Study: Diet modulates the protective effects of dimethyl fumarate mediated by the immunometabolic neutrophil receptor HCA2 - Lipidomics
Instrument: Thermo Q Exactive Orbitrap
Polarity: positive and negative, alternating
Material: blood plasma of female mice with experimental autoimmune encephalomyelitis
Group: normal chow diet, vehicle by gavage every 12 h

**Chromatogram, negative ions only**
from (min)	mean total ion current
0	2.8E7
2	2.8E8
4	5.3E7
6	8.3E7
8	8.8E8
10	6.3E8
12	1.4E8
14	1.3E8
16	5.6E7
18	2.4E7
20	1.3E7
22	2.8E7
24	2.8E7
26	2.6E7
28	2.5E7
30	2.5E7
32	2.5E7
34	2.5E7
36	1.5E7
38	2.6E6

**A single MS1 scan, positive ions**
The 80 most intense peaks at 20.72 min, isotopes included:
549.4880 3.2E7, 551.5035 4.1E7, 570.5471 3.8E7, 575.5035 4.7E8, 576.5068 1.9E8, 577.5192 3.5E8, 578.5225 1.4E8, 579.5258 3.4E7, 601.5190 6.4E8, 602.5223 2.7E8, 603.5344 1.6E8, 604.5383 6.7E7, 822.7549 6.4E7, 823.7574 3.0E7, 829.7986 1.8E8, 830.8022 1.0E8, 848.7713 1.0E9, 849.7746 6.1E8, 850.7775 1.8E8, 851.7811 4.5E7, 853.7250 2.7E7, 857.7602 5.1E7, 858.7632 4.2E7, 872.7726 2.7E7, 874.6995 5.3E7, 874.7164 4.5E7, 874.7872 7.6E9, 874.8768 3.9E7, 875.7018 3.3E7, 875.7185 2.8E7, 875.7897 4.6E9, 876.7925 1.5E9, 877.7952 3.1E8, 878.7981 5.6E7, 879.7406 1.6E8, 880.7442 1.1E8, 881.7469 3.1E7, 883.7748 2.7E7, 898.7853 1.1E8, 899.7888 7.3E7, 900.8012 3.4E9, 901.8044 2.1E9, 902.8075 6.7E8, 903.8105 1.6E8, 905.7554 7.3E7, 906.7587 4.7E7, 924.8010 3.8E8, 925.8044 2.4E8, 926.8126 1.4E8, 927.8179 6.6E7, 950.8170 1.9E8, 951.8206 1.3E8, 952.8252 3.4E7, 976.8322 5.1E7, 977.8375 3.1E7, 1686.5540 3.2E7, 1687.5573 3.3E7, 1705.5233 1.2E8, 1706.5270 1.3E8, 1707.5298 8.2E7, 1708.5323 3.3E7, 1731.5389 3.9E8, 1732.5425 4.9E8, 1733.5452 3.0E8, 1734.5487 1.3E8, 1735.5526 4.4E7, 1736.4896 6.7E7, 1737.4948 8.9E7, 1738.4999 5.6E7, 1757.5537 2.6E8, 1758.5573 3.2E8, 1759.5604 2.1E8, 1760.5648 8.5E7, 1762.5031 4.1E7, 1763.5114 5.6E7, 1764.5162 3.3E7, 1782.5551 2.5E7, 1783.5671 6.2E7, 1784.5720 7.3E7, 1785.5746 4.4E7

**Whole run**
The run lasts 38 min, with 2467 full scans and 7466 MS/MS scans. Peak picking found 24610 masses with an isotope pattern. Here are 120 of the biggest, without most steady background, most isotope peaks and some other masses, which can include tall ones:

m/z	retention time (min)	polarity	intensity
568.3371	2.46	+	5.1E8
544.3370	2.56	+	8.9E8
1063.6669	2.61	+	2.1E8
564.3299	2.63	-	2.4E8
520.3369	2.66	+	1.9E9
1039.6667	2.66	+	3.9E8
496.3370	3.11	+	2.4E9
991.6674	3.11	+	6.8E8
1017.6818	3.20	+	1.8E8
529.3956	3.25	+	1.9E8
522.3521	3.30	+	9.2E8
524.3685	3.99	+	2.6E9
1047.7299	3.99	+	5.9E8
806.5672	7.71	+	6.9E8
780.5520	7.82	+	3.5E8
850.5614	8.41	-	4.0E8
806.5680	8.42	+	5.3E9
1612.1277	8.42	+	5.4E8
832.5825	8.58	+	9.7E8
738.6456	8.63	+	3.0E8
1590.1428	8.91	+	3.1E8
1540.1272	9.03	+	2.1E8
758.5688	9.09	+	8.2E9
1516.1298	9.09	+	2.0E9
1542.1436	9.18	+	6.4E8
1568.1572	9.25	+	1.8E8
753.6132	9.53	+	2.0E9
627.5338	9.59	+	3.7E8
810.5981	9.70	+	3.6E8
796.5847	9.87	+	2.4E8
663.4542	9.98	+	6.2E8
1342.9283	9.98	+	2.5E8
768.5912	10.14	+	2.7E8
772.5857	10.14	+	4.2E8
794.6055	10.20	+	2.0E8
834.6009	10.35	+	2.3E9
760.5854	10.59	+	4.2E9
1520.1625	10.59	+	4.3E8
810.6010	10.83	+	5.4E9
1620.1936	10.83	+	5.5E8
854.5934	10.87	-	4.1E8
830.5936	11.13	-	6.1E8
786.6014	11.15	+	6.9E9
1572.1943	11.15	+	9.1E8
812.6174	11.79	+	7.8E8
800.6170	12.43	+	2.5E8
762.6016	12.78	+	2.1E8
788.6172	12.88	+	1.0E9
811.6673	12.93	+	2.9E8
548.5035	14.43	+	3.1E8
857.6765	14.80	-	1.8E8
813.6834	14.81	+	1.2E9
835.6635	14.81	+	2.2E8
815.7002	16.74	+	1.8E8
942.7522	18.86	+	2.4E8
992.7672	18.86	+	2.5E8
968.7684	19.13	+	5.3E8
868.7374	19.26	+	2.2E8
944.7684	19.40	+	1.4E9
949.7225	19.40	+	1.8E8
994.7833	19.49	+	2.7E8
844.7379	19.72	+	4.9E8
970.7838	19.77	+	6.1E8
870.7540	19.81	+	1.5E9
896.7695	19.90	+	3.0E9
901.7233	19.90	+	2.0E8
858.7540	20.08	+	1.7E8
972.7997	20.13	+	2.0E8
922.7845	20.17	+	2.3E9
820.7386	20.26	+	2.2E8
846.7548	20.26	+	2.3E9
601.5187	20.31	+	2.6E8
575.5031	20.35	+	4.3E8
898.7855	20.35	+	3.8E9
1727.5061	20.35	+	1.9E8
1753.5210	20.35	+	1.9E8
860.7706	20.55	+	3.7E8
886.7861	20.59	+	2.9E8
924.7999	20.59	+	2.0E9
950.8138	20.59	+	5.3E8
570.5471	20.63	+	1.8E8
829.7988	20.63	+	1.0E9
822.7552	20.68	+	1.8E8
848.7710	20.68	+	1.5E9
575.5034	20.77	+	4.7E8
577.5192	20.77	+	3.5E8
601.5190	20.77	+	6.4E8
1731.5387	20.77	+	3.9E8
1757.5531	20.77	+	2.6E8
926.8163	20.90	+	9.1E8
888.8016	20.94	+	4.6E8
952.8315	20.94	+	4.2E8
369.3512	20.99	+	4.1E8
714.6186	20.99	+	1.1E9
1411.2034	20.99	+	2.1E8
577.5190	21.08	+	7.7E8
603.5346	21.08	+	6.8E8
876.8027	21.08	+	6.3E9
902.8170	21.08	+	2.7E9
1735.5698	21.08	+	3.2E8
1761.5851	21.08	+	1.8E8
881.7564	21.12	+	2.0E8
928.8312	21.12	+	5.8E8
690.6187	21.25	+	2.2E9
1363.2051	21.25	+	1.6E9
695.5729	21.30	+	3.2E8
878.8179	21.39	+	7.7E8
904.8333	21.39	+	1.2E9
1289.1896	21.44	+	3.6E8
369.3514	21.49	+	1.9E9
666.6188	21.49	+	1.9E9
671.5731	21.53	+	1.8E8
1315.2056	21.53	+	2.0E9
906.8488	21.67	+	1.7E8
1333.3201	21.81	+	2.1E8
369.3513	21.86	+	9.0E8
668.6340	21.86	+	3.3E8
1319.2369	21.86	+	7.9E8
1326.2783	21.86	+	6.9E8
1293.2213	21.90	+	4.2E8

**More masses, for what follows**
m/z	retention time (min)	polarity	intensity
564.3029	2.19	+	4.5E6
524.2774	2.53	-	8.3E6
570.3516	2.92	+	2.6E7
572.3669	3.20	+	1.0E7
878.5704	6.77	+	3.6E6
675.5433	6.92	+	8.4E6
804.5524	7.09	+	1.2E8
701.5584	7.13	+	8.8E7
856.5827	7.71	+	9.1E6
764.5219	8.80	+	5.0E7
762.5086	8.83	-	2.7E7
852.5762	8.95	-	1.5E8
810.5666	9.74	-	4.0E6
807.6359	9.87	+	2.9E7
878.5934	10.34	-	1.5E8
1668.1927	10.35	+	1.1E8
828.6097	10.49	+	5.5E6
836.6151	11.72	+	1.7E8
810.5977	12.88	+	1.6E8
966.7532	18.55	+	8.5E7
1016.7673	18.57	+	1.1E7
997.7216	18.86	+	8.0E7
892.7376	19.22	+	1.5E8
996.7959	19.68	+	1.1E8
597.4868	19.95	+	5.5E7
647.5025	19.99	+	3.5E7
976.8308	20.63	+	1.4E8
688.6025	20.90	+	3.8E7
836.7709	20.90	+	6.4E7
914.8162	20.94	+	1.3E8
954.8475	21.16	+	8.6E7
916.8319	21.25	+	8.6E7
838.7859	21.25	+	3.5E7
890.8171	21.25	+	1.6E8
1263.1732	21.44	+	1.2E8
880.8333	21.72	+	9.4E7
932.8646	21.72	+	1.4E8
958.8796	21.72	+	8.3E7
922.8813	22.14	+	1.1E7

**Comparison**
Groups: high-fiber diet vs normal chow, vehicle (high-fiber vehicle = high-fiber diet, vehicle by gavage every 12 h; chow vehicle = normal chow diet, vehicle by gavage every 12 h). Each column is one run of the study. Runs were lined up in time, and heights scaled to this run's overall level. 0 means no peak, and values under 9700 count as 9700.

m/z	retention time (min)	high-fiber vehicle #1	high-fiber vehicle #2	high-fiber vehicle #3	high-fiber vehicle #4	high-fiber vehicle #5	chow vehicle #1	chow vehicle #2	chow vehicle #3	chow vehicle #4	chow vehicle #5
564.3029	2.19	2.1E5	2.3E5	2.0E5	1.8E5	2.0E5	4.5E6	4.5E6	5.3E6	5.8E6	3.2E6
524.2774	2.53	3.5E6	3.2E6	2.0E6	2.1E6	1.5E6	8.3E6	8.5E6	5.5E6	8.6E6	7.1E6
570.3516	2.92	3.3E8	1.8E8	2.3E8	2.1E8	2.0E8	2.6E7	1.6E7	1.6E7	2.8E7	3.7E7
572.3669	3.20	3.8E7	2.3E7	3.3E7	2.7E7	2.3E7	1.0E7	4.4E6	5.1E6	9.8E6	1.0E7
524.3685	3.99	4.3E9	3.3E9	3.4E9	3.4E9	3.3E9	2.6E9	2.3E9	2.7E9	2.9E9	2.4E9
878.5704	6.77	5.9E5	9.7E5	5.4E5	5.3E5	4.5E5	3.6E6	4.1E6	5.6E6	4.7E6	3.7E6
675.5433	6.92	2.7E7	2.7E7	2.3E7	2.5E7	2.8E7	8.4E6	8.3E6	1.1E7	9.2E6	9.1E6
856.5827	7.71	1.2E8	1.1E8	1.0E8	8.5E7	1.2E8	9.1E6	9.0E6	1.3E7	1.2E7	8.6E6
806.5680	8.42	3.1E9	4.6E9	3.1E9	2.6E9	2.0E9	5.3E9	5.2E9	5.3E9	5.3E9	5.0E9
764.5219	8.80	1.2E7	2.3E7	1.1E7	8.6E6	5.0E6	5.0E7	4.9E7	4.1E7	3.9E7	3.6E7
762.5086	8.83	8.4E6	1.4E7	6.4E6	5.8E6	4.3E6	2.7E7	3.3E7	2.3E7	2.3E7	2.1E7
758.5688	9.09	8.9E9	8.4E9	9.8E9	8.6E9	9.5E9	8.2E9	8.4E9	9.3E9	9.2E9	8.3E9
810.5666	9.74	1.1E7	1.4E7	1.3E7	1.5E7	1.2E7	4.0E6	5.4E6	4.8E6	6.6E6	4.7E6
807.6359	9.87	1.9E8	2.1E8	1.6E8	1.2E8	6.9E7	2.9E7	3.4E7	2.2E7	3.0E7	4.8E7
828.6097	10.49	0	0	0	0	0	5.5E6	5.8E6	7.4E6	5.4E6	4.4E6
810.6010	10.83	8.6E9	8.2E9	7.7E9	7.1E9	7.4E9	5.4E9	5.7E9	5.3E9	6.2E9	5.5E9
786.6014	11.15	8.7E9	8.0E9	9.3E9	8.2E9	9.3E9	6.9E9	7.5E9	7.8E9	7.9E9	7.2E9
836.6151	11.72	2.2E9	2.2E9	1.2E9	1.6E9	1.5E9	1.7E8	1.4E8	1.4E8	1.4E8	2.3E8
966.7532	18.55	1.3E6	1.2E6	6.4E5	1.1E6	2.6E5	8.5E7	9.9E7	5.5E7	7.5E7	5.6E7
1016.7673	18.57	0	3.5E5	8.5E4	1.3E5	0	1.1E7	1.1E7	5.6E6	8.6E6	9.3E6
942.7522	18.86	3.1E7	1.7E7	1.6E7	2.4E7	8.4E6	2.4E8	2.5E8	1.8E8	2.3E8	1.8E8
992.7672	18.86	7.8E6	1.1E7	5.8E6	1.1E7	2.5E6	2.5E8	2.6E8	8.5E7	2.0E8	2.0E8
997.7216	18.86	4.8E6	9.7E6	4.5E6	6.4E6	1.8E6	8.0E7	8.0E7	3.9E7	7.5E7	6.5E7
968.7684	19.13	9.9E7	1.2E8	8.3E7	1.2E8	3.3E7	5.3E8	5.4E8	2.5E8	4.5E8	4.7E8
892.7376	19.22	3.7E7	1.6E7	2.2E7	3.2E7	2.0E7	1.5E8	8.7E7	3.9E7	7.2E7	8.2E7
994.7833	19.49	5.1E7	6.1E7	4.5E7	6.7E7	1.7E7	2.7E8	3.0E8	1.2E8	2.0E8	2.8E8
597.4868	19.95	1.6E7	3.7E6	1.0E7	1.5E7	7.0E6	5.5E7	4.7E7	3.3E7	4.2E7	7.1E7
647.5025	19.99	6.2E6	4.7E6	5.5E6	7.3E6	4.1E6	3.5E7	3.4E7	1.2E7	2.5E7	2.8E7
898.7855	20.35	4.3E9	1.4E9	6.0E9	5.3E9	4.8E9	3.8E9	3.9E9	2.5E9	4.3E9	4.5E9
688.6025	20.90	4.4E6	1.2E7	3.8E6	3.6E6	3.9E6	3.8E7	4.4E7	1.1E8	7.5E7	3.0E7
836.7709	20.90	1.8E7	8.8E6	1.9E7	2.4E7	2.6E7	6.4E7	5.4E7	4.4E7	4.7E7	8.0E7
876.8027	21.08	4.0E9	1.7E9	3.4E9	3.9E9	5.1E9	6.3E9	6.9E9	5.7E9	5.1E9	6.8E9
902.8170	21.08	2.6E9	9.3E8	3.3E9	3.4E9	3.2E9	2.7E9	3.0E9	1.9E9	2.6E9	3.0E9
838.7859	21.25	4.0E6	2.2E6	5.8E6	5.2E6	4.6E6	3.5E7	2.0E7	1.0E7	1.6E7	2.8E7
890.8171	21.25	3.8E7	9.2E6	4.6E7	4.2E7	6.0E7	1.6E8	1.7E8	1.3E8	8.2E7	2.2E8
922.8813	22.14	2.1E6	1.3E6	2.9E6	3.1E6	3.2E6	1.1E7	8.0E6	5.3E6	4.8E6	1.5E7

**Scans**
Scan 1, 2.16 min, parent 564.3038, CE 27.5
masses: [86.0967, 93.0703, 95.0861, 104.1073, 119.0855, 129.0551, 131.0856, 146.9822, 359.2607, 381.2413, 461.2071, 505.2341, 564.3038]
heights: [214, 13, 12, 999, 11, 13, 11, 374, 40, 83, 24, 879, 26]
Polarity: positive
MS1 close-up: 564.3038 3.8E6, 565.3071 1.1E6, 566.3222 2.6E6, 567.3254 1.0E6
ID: A weak lead: LPC 20:5, C28H48NO7P, [M+Na]+. Confidence 0.50.
Peaks:
564.3038 precursor
505.2341 C25H39NaO7P+ (C3H9N lost)
146.9822 C2H5NaO4P+
104.1073 C5H14NO+
86.0967 C5H12N+

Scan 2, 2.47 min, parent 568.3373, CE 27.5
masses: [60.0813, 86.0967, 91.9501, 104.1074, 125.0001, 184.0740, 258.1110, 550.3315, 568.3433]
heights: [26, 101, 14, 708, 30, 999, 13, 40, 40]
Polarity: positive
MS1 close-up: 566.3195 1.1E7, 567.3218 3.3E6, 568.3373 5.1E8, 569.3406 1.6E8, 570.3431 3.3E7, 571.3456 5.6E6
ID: Level 3: LPC 22:6 | C30H50NO7P | [M+H]+.
Peaks:
568.3433 precursor
550.3315 C30H49NO6P+ (H2O lost)
184.0740 C5H15NO4P+
104.1074 C5H14NO+
86.0967 C5H12N+

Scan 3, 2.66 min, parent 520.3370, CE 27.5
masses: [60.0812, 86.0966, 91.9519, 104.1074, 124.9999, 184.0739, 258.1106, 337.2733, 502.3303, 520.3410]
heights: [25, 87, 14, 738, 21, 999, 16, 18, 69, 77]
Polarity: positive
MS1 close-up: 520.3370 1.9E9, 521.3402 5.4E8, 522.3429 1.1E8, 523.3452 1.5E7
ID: Lipid: LPC 18:2 (C26H50NO7P, [M+H]+).
Peaks:
520.3410 precursor
502.3303 C26H49NO6P+ (H2O lost)
184.0739 C5H15NO4P+
104.1074 C5H14NO+
86.0966 C5H12N+

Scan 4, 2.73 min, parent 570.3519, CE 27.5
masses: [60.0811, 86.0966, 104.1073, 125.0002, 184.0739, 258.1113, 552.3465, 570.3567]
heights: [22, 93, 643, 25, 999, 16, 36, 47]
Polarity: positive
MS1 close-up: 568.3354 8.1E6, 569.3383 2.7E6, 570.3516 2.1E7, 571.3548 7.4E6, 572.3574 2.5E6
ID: lysophosphatidylcholine; LPC 22:5; C30H52NO7P; [M+H]+.
Peaks:
570.3567 precursor
184.0739 C5H15NO4P+
104.1073 C5H14NO+
86.0966 C5H12N+

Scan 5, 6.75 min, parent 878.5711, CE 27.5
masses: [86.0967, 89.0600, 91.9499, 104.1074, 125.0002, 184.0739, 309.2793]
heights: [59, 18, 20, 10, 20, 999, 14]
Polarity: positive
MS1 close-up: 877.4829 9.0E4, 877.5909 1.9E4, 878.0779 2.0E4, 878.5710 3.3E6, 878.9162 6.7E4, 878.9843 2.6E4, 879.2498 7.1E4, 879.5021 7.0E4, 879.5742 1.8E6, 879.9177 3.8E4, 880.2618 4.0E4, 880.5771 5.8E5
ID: Level 3: PC 44:12 | C52H80NO8P | [M+H]+.
Peaks:
184.0739 C5H15NO4P+
86.0967 C5H12N+

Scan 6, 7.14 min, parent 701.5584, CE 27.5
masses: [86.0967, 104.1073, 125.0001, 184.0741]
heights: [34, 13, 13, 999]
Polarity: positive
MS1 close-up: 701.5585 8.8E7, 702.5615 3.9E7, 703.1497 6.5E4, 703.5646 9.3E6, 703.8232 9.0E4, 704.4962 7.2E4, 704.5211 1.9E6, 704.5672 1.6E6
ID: Lipid SM 34:2;O2 (C39H77N2O6P, [M+H]+); chains and positions are not fixed. Confidence 0.99.
Peaks:
184.0741 C5H15NO4P+

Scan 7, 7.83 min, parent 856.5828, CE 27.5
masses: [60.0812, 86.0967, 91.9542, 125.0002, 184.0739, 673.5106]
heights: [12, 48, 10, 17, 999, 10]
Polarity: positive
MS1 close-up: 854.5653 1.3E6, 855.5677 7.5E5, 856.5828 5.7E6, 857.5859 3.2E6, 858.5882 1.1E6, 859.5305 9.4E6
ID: [M+H]+ of PC 42:9, C50H82NO8P (rule-based lipid annotation). Sum composition; the individual chains are not resolved.
Peaks:
184.0739 C5H15NO4P+
86.0967 C5H12N+

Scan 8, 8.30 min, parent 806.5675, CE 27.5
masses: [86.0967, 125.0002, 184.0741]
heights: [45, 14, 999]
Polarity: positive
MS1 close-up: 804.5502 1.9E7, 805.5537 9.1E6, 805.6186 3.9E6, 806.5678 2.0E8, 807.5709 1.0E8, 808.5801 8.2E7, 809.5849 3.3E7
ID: Lipid PC 38:6 (C46H80NO8P, [M+H]+); chains and positions are not fixed. Confidence 0.96.
Peaks:
184.0741 C5H15NO4P+
86.0967 C5H12N+

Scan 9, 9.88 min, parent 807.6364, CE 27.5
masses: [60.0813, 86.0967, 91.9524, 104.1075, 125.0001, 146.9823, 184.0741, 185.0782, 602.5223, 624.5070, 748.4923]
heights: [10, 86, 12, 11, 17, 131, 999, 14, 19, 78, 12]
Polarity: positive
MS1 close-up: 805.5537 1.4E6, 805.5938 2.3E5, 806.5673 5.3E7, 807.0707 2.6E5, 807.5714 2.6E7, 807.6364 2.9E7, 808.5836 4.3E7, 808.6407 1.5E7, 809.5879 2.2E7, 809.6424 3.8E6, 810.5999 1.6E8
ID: A weak lead: SM 42:5;O2, C47H87N2O6P, [M+H]+. Confidence 0.69.
Peaks:
184.0741 C5H15NO4P+
86.0967 C5H12N+

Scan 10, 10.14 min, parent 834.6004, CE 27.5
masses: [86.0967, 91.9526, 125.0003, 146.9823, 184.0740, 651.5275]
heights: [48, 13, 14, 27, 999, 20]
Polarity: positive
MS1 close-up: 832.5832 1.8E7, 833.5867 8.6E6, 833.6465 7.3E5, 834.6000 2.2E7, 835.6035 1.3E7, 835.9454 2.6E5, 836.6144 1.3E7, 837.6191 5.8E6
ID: Lipid PC 40:6 (C48H84NO8P, [M+H]+); chains and positions are not fixed. Confidence 0.97.
Peaks:
184.0740 C5H15NO4P+
86.0967 C5H12N+

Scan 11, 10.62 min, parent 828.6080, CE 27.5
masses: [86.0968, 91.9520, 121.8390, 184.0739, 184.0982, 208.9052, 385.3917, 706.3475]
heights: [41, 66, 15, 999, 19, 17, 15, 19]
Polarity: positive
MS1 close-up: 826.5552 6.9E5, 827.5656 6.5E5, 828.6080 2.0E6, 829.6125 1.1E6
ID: Probably PC 38:3;O, C46H86NO9P, as [M+H]+. Confidence 0.72.
Peaks:
184.0739 C5H15NO4P+
86.0968 C5H12N+

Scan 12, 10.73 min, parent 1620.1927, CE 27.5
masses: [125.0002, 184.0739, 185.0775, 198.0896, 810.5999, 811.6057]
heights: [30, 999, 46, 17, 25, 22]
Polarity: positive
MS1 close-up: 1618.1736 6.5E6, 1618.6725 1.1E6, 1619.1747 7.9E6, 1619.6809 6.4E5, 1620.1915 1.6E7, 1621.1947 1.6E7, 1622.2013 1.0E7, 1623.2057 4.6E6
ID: Lipid PC 38:4 (C46H84NO8P, [2M+H]+); chains and positions are not fixed. This ion alone may not settle the call. Confidence 0.91.
Peaks:
184.0739 C5H15NO4P+

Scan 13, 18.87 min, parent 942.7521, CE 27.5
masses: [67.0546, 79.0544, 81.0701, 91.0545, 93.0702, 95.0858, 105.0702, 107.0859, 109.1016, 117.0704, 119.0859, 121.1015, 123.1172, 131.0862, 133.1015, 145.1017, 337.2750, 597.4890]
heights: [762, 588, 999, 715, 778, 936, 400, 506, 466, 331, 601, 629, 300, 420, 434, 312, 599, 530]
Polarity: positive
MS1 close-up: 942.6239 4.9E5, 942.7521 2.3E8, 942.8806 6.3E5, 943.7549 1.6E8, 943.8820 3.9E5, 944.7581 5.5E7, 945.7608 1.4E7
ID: [M+NH4]+ of TG 58:11, C61H96O6 (rule-based lipid annotation).
Peaks:
597.4890 C39H65O4+
337.2750 C21H37O3+
145.1017 C11H13+
133.1015 C10H13+
131.0862 C10H11+
123.1172 C9H15+
121.1015 C9H13+
119.0859 C9H11+
117.0704 C9H9+
109.1016 C8H13+
107.0859 C8H11+
105.0702 C8H9+
95.0858 C7H11+
93.0702 C7H9+
91.0545 C7H7+
81.0701 C6H9+
79.0544 C6H7+
67.0546 C5H7+

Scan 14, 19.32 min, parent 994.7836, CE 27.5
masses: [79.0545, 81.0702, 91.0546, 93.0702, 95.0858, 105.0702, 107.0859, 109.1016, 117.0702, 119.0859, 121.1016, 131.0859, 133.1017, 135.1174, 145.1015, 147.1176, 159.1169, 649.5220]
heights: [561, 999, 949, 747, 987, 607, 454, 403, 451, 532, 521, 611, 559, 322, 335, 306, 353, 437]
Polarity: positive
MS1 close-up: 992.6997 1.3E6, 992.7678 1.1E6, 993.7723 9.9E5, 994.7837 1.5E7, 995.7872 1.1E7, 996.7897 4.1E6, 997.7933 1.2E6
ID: [M+NH4]+ of TG 62:13, C65H100O6 (rule-based lipid annotation).
Peaks:
649.5220 C43H69O4+
159.1169 C12H15+
147.1176 C11H15+
145.1015 C11H13+
135.1174 C10H15+
133.1017 C10H13+
131.0859 C10H11+
121.1016 C9H13+
119.0859 C9H11+
117.0702 C9H9+
109.1016 C8H13+
107.0859 C8H11+
105.0702 C8H9+
95.0858 C7H11+
93.0702 C7H9+
91.0546 C7H7+
81.0702 C6H9+
79.0545 C6H7+

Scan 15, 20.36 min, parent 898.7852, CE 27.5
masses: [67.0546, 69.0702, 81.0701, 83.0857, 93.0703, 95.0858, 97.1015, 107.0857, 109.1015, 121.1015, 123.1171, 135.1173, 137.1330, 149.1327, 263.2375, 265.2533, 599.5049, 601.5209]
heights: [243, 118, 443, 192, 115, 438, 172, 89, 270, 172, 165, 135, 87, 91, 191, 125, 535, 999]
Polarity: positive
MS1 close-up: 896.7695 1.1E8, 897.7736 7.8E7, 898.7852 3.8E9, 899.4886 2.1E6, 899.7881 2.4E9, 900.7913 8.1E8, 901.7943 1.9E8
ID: Lipid: TG 54:5 (C57H100O6, [M+NH4]+).
Peaks:
601.5209 C39H69O4+
599.5049 C39H67O4+
265.2533 C18H33O+
263.2375 C18H31O+
149.1327 C11H17+
137.1330 C10H17+
135.1173 C10H15+
123.1171 C9H15+
121.1015 C9H13+
109.1015 C8H13+
107.0857 C8H11+
97.1015 C7H13+
95.0858 C7H11+
93.0703 C7H9+
83.0857 C6H11+
81.0701 C6H9+
69.0702 C5H9+
67.0546 C5H7+

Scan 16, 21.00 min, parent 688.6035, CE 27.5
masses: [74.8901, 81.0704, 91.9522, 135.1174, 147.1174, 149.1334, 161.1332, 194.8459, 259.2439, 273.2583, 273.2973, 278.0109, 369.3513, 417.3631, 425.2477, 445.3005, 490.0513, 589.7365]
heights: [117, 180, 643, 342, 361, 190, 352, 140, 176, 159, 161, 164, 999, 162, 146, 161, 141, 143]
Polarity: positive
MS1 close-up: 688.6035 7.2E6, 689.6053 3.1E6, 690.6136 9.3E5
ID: CE 20:5, C47H74O2, [M+NH4]+; cholesteryl ester by its class-specific fragments.
Peaks:
417.3631 C27H47NO2+•
369.3513 C27H45+
273.2583 C20H33+
259.2439 C19H31+
161.1332 C12H17+
149.1334 C11H17+
147.1174 C11H15+
135.1174 C10H15+
81.0704 C6H9+

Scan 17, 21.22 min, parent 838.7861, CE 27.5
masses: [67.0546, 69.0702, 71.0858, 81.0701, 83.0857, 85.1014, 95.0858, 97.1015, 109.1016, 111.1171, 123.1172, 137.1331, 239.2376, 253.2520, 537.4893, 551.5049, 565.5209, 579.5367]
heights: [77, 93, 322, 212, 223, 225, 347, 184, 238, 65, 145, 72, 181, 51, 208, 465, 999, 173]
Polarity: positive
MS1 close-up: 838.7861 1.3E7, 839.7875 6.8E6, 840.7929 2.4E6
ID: triacylglycerol; TG 49:0; C52H100O6; [M+NH4]+.
Peaks:
579.5367 C37H71O4+
565.5209 C36H69O4+
551.5049 C35H67O4+
537.4893 C34H65O4+
253.2520 C17H33O+
239.2376 C16H31O+
137.1331 C10H17+
123.1172 C9H15+
111.1171 C8H15+
109.1016 C8H13+
97.1015 C7H13+
95.0858 C7H11+
85.1014 C6H13+
83.0857 C6H11+
81.0701 C6H9+
71.0858 C5H11+
69.0702 C5H9+
67.0546 C5H7+

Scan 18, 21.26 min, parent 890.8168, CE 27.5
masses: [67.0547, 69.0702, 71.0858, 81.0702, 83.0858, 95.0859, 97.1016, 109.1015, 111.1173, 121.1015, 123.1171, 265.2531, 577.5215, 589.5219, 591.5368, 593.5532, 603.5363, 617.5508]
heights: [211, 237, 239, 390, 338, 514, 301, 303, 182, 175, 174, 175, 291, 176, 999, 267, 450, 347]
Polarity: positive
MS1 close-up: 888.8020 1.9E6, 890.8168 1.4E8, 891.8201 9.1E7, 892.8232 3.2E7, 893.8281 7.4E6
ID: [M+NH4]+ of TG 53:2, C56H104O6 (rule-based lipid annotation).
Peaks:
617.5508 C40H73O4+
603.5363 C39H71O4+
593.5532 C38H73O4+
591.5368 C38H71O4+
589.5219 C38H69O4+
577.5215 C37H69O4+
265.2531 C18H33O+
123.1171 C9H15+
121.1015 C9H13+
111.1173 C8H15+
109.1015 C8H13+
97.1016 C7H13+
95.0859 C7H11+
83.0858 C6H11+
81.0702 C6H9+
71.0858 C5H11+
69.0702 C5H9+
67.0547 C5H7+

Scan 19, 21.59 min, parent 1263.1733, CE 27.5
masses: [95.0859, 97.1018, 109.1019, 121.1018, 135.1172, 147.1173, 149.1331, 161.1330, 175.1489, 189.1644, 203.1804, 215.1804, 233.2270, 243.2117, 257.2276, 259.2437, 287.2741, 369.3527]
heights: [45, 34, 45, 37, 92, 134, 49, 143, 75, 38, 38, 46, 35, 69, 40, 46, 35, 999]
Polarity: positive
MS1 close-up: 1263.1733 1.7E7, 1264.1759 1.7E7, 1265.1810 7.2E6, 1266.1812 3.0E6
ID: Probably CE 16:1, C43H74O2, as [2M+NH4]+. This ion alone may not settle the call. Confidence 0.89.
Peaks:
369.3527 C27H45+
259.2437 C19H31+
243.2117 C18H27+
215.1804 C16H23+
175.1489 C13H19+
161.1330 C12H17+
149.1331 C11H17+
147.1173 C11H15+
135.1172 C10H15+
109.1019 C8H13+
95.0859 C7H11+

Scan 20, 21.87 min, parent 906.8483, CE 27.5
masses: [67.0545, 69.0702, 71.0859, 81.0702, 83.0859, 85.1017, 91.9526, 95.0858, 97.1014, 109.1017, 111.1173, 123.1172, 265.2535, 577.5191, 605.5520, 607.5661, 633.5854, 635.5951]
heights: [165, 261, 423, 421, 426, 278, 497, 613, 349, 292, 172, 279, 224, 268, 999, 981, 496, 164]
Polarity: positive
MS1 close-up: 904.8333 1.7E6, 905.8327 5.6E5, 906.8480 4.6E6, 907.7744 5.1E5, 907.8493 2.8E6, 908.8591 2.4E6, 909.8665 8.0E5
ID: Lipid: TG 54:1 (C57H108O6, [M+NH4]+).
Peaks:
635.5951 C41H79O4+
633.5854 C41H77O4+
607.5661 C39H75O4+
605.5520 C39H73O4+
577.5191 C37H69O4+
265.2535 C18H33O+
123.1172 C9H15+
111.1173 C8H15+
109.1017 C8H13+
97.1014 C7H13+
95.0858 C7H11+
85.1017 C6H13+
83.0859 C6H11+
81.0702 C6H9+
71.0859 C5H11+
69.0702 C5H9+
67.0545 C5H7+

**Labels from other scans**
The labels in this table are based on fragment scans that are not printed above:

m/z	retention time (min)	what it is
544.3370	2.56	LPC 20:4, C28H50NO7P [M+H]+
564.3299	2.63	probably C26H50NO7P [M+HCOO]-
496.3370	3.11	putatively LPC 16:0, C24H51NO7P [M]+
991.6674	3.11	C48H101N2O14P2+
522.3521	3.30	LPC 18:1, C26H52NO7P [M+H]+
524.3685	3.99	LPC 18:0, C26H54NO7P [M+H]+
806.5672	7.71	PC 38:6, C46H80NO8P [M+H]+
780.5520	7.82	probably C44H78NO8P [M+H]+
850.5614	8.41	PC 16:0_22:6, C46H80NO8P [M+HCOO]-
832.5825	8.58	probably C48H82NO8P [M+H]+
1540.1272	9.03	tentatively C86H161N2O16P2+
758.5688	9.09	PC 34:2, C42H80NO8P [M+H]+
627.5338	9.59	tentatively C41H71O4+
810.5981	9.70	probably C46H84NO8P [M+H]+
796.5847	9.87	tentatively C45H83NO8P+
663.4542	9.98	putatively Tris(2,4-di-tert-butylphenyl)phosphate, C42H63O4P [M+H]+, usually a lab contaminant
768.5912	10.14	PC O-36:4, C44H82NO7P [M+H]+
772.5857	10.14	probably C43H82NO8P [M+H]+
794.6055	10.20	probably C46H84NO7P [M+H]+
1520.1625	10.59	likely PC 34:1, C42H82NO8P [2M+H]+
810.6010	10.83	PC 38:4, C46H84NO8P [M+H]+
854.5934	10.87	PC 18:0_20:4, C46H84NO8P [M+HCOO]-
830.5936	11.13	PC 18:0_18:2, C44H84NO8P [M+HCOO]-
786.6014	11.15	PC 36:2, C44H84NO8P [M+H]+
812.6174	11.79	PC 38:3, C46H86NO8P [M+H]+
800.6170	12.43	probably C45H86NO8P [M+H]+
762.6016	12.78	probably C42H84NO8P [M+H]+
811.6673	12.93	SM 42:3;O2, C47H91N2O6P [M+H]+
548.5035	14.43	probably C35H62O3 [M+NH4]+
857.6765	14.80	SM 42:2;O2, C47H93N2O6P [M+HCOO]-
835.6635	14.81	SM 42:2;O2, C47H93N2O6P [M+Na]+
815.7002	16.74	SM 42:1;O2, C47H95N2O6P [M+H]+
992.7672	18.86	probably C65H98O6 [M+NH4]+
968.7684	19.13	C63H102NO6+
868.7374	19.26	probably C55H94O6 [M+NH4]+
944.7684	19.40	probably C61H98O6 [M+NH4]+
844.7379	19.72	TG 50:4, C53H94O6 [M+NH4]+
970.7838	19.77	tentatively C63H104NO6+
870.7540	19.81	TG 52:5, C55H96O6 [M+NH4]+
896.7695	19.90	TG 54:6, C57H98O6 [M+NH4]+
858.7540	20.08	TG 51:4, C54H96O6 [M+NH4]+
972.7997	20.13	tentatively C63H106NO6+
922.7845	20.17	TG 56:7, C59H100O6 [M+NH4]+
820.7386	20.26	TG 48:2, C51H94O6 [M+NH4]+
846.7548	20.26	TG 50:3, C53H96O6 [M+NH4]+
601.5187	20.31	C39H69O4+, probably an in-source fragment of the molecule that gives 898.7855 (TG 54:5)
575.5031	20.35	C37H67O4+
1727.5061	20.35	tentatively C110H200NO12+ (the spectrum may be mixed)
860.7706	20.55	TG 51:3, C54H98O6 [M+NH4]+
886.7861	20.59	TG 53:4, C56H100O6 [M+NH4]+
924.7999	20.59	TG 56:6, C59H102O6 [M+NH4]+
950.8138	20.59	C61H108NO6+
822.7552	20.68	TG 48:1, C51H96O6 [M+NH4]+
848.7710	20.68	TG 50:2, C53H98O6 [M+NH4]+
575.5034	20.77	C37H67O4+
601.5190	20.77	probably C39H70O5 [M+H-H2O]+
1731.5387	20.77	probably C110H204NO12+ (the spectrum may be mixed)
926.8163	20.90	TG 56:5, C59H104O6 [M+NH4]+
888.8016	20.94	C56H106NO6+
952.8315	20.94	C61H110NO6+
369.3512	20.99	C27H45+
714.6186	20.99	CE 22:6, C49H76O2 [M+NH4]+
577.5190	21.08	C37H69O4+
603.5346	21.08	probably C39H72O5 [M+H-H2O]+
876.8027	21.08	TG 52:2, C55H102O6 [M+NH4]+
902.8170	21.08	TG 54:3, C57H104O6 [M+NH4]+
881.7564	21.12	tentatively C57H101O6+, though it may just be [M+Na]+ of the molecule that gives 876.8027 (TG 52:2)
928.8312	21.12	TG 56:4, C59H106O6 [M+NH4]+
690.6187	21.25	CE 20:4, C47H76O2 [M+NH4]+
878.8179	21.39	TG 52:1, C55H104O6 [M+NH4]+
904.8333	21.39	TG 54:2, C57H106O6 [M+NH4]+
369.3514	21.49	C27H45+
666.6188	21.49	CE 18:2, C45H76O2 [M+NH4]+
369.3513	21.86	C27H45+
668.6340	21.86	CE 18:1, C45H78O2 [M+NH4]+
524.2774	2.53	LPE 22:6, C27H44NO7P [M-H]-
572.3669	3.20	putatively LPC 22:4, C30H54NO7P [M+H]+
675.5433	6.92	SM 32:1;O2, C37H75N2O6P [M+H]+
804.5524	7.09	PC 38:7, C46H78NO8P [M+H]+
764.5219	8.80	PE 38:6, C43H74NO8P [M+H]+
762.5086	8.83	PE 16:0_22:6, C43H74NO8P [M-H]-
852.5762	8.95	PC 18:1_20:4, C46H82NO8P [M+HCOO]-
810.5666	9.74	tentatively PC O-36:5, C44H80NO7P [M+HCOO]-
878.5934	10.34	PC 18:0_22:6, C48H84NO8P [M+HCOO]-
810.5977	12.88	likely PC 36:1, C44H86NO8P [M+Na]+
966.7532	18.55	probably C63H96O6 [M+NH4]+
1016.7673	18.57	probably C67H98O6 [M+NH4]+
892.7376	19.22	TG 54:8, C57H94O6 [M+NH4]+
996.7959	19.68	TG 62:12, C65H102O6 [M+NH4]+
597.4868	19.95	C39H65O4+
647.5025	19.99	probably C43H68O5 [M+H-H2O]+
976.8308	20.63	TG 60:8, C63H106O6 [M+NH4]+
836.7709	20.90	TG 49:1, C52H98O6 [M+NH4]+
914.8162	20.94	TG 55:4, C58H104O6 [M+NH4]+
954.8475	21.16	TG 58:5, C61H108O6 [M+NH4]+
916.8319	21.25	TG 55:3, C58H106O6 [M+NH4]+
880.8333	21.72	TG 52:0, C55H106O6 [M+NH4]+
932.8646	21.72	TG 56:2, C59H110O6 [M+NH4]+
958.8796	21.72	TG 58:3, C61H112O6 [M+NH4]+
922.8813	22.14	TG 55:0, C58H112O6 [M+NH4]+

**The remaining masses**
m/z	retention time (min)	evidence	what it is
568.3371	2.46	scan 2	LPC 22:6, C30H50NO7P [M+H]+
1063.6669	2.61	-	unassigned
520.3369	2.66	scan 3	LPC 18:2, C26H50NO7P [M+H]+
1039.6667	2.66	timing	probably [2M+H]+ of the molecule that gives 520.3369 (LPC 18:2)
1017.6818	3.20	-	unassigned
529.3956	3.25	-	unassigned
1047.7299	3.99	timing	probably [2M+H]+ of the molecule that gives 524.3685 (LPC 18:0)
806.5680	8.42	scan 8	PC 38:6, C46H80NO8P [M+H]+
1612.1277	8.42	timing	probably [2M+H]+ of the molecule that gives 806.5680 (PC 38:6)
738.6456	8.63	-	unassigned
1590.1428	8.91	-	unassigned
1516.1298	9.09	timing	probably [2M+H]+ of the molecule that gives 758.5688 (PC 34:2)
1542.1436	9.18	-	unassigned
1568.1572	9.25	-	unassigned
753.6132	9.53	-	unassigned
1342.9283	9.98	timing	probably [2M+NH4]+ of the molecule that gives 663.4542 (putatively Tris(2,4-di-tert-butylphenyl)phosphate), usually a lab contaminant
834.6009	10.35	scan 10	PC 40:6, C48H84NO8P [M+H]+
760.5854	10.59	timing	probably [M+H]+ of the molecule that gives 1520.1625 (likely PC 34:1)
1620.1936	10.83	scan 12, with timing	probably [2M+H]+ of the molecule that gives 810.6010 (PC 38:4)
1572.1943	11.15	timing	probably [2M+H]+ of the molecule that gives 786.6014 (PC 36:2)
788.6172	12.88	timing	probably [M+H]+ of the molecule that gives 810.5977 (likely PC 36:1)
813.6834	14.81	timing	probably [M+H]+ of the molecule that gives 835.6635 (SM 42:2;O2)
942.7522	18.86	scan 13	TG 58:11, C61H96O6 [M+NH4]+
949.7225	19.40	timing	probably [M+Na]+ of the molecule that gives 944.7684 (C61H98O6)
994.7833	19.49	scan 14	TG 62:13, C65H100O6 [M+NH4]+
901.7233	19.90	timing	probably [M+Na]+ of the molecule that gives 896.7695 (TG 54:6)
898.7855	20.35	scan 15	TG 54:5, C57H100O6 [M+NH4]+
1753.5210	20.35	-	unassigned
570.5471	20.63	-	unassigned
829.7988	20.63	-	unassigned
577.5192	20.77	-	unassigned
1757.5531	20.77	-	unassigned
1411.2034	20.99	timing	probably [2M+NH4]+ of the molecule that gives 714.6186 (CE 22:6)
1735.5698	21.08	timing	probably [2M+NH4]+ of the molecule that gives 876.8027 (TG 52:2)
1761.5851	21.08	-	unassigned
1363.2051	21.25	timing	probably [2M+NH4]+ of the molecule that gives 690.6187 (CE 20:4)
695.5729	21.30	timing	probably [M+Na]+ of the molecule that gives 690.6187 (CE 20:4)
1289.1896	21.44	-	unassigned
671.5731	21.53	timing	probably [M+Na]+ of the molecule that gives 666.6188 (CE 18:2)
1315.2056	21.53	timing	probably [2M+NH4]+ of the molecule that gives 666.6188 (CE 18:2)
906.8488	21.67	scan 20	TG 54:1, C57H108O6 [M+NH4]+
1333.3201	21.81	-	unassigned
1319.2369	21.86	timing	probably [2M+NH4]+ of the molecule that gives 668.6340 (CE 18:1)
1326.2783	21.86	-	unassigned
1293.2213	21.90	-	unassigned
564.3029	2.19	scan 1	tentatively LPC 20:5, C28H48NO7P [M+Na]+
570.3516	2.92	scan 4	LPC 22:5, C30H52NO7P [M+H]+
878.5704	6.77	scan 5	PC 44:12, C52H80NO8P [M+H]+
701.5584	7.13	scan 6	SM 34:2;O2, C39H77N2O6P [M+H]+
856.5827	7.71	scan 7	PC 42:9, C50H82NO8P [M+H]+
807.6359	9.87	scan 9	tentatively SM 42:5;O2, C47H87N2O6P [M+H]+
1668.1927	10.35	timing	probably [2M+H]+ of the molecule that gives 834.6009 (PC 40:6)
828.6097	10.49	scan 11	likely PC 38:3;O, C46H86NO9P [M+H]+
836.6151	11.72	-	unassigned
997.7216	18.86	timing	probably [M+Na]+ of the molecule that gives 992.7672 (C65H98O6)
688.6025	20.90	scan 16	CE 20:5, C47H74O2 [M+NH4]+
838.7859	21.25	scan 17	TG 49:0, C52H100O6 [M+NH4]+
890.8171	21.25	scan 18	TG 53:2, C56H104O6 [M+NH4]+
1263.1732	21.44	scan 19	likely CE 16:1, C43H74O2 [2M+NH4]+

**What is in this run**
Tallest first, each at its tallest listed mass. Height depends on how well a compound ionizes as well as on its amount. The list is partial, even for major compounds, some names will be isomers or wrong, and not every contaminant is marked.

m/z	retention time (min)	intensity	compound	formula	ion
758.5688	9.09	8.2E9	PC 34:2	C42H80NO8P	[M+H]+
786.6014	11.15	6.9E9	PC 36:2	C44H84NO8P	[M+H]+
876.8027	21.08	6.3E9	TG 52:2	C55H102O6	[M+NH4]+
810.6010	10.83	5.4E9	PC 38:4	C46H84NO8P	[M+H]+
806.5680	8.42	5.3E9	PC 38:6	C46H80NO8P	[M+H]+
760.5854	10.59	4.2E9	likely PC 34:1	C42H82NO8P	probably [M+H]+
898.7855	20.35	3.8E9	TG 54:5	C57H100O6	[M+NH4]+
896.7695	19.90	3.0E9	TG 54:6	C57H98O6	[M+NH4]+
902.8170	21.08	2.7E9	TG 54:3	C57H104O6	[M+NH4]+
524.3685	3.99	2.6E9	LPC 18:0	C26H54NO7P	[M+H]+
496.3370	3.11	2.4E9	putatively LPC 16:0	C24H51NO7P	[M]+
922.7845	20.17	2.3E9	TG 56:7	C59H100O6	[M+NH4]+
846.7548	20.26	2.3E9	TG 50:3	C53H96O6	[M+NH4]+
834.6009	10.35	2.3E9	PC 40:6	C48H84NO8P	[M+H]+
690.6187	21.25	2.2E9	CE 20:4	C47H76O2	[M+NH4]+
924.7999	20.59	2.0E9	TG 56:6	C59H102O6	[M+NH4]+
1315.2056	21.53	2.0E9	CE 18:2	C45H76O2	probably [2M+NH4]+
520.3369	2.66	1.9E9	LPC 18:2	C26H50NO7P	[M+H]+
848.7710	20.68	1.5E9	TG 50:2	C53H98O6	[M+NH4]+
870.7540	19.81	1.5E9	TG 52:5	C55H96O6	[M+NH4]+
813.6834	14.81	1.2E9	SM 42:2;O2	C47H93N2O6P	probably [M+H]+
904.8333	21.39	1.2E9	TG 54:2	C57H106O6	[M+NH4]+
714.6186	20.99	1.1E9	CE 22:6	C49H76O2	[M+NH4]+
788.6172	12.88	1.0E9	likely PC 36:1	C44H86NO8P	probably [M+H]+
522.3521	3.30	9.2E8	LPC 18:1	C26H52NO7P	[M+H]+
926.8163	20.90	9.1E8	TG 56:5	C59H104O6	[M+NH4]+
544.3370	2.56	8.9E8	LPC 20:4	C28H50NO7P	[M+H]+
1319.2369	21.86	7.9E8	CE 18:1	C45H78O2	probably [2M+NH4]+
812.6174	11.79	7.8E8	PC 38:3	C46H86NO8P	[M+H]+
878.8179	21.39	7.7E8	TG 52:1	C55H104O6	[M+NH4]+
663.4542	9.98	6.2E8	putatively Tris(2,4-di-tert-butylphenyl)phosphate, usually a lab contaminant	C42H63O4P	[M+H]+
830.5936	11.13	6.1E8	PC 18:0_18:2	C44H84NO8P	[M+HCOO]-
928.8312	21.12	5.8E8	TG 56:4	C59H106O6	[M+NH4]+
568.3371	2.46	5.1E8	LPC 22:6	C30H50NO7P	[M+H]+
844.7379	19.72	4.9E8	TG 50:4	C53H94O6	[M+NH4]+
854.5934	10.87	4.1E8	PC 18:0_20:4	C46H84NO8P	[M+HCOO]-
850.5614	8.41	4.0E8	PC 16:0_22:6	C46H80NO8P	[M+HCOO]-
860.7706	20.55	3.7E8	TG 51:3	C54H98O6	[M+NH4]+
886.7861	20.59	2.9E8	TG 53:4	C56H100O6	[M+NH4]+
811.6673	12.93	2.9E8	SM 42:3;O2	C47H91N2O6P	[M+H]+
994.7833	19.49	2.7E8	TG 62:13	C65H100O6	[M+NH4]+
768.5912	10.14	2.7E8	PC O-36:4	C44H82NO7P	[M+H]+
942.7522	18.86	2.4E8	TG 58:11	C61H96O6	[M+NH4]+
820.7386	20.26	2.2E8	TG 48:2	C51H94O6	[M+NH4]+
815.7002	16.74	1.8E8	SM 42:1;O2	C47H95N2O6P	[M+H]+
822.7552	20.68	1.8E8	TG 48:1	C51H96O6	[M+NH4]+
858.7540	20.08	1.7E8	TG 51:4	C54H96O6	[M+NH4]+
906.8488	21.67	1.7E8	TG 54:1	C57H108O6	[M+NH4]+
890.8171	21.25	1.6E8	TG 53:2	C56H104O6	[M+NH4]+
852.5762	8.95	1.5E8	PC 18:1_20:4	C46H82NO8P	[M+HCOO]-
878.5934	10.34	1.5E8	PC 18:0_22:6	C48H84NO8P	[M+HCOO]-
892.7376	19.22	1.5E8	TG 54:8	C57H94O6	[M+NH4]+
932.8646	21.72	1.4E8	TG 56:2	C59H110O6	[M+NH4]+
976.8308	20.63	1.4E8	TG 60:8	C63H106O6	[M+NH4]+
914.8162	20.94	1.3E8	TG 55:4	C58H104O6	[M+NH4]+
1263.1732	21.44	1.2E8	likely CE 16:1	C43H74O2	[2M+NH4]+
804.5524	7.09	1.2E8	PC 38:7	C46H78NO8P	[M+H]+
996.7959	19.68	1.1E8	TG 62:12	C65H102O6	[M+NH4]+
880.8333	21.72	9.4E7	TG 52:0	C55H106O6	[M+NH4]+
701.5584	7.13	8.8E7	SM 34:2;O2	C39H77N2O6P	[M+H]+
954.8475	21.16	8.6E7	TG 58:5	C61H108O6	[M+NH4]+
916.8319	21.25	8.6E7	TG 55:3	C58H106O6	[M+NH4]+
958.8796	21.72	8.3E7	TG 58:3	C61H112O6	[M+NH4]+

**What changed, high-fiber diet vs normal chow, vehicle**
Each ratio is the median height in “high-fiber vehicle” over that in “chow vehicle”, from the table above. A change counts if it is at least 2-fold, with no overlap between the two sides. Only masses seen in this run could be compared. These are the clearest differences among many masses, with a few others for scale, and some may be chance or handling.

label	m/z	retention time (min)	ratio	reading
PC 42:9, C50H82NO8P [M+H]+	856.5827	7.71	12	up in high-fiber vehicle
unassigned	836.6151	11.72	11	up in high-fiber vehicle
LPC 22:5, C30H52NO7P [M+H]+	570.3516	2.92	8.1	up in high-fiber vehicle
tentatively SM 42:5;O2, C47H87N2O6P [M+H]+	807.6359	9.87	5.3	up in high-fiber vehicle
SM 32:1;O2, C37H75N2O6P [M+H]+	675.5433	6.92	3	up in high-fiber vehicle
putatively LPC 22:4, C30H54NO7P [M+H]+	572.3669	3.20	2.8	up in high-fiber vehicle
tentatively PC O-36:5, C44H80NO7P [M+HCOO]-	810.5666	9.74	2.7	up in high-fiber vehicle
PC 38:4, C46H84NO8P [M+H]+	810.6010	10.83	1.4	no clear difference
LPC 18:0, C26H54NO7P [M+H]+	524.3685	3.99	1.3	no clear difference
TG 54:5, C57H100O6 [M+NH4]+	898.7855	20.35	1.2	no clear difference
TG 54:3, C57H104O6 [M+NH4]+	902.8170	21.08	1.2	no clear difference
PC 36:2, C44H84NO8P [M+H]+	786.6014	11.15	1.2	no clear difference
PC 34:2, C42H80NO8P [M+H]+	758.5688	9.09	1.1	no clear difference
TG 52:2, C55H102O6 [M+NH4]+	876.8027	21.08	0.62	no clear difference
PC 38:6, C46H80NO8P [M+H]+	806.5680	8.42	0.58	no clear difference
TG 55:0, C58H112O6 [M+NH4]+	922.8813	22.14	0.36	down in high-fiber vehicle
TG 49:1, C52H98O6 [M+NH4]+	836.7709	20.90	0.35	down in high-fiber vehicle
PE 16:0_22:6, C43H74NO8P [M-H]-	762.5086	8.83	0.28	down in high-fiber vehicle
TG 54:8, C57H94O6 [M+NH4]+	892.7376	19.22	0.27	down in high-fiber vehicle
PE 38:6, C43H74NO8P [M+H]+	764.5219	8.80	0.27	down in high-fiber vehicle
TG 53:2, C56H104O6 [M+NH4]+	890.8171	21.25	0.26	down in high-fiber vehicle
LPE 22:6, C27H44NO7P [M-H]-	524.2774	2.53	0.253	down in high-fiber vehicle
TG 49:0, C52H100O6 [M+NH4]+	838.7859	21.25	0.23	down in high-fiber vehicle
C39H65O4+	597.4868	19.95	0.21	down in high-fiber vehicle
C63H102NO6+	968.7684	19.13	0.21	down in high-fiber vehicle
probably C43H68O5 [M+H-H2O]+	647.5025	19.99	0.2	down in high-fiber vehicle
TG 62:13, C65H100O6 [M+NH4]+	994.7833	19.49	0.19	down in high-fiber vehicle
PC 44:12, C52H80NO8P [M+H]+	878.5704	6.77	0.13	down in high-fiber vehicle
CE 20:5, C47H74O2 [M+NH4]+	688.6025	20.90	0.089	down in high-fiber vehicle
TG 58:11, C61H96O6 [M+NH4]+	942.7522	18.86	0.074	down in high-fiber vehicle
probably [M+Na]+ of the molecule that gives 992.7672 (C65H98O6)	997.7216	18.86	0.064	down in high-fiber vehicle
tentatively LPC 20:5, C28H48NO7P [M+Na]+	564.3029	2.19	0.044	down in high-fiber vehicle
probably C65H98O6 [M+NH4]+	992.7672	18.86	0.039	down in high-fiber vehicle
probably C63H96O6 [M+NH4]+	966.7532	18.55	0.015	down in high-fiber vehicle
probably C67H98O6 [M+NH4]+	1016.7673	18.57	0.0091	down in high-fiber vehicle
likely PC 38:3;O, C46H86NO9P [M+H]+	828.6097	10.49	under 0.0018	down in high-fiber vehicle, where it was not detected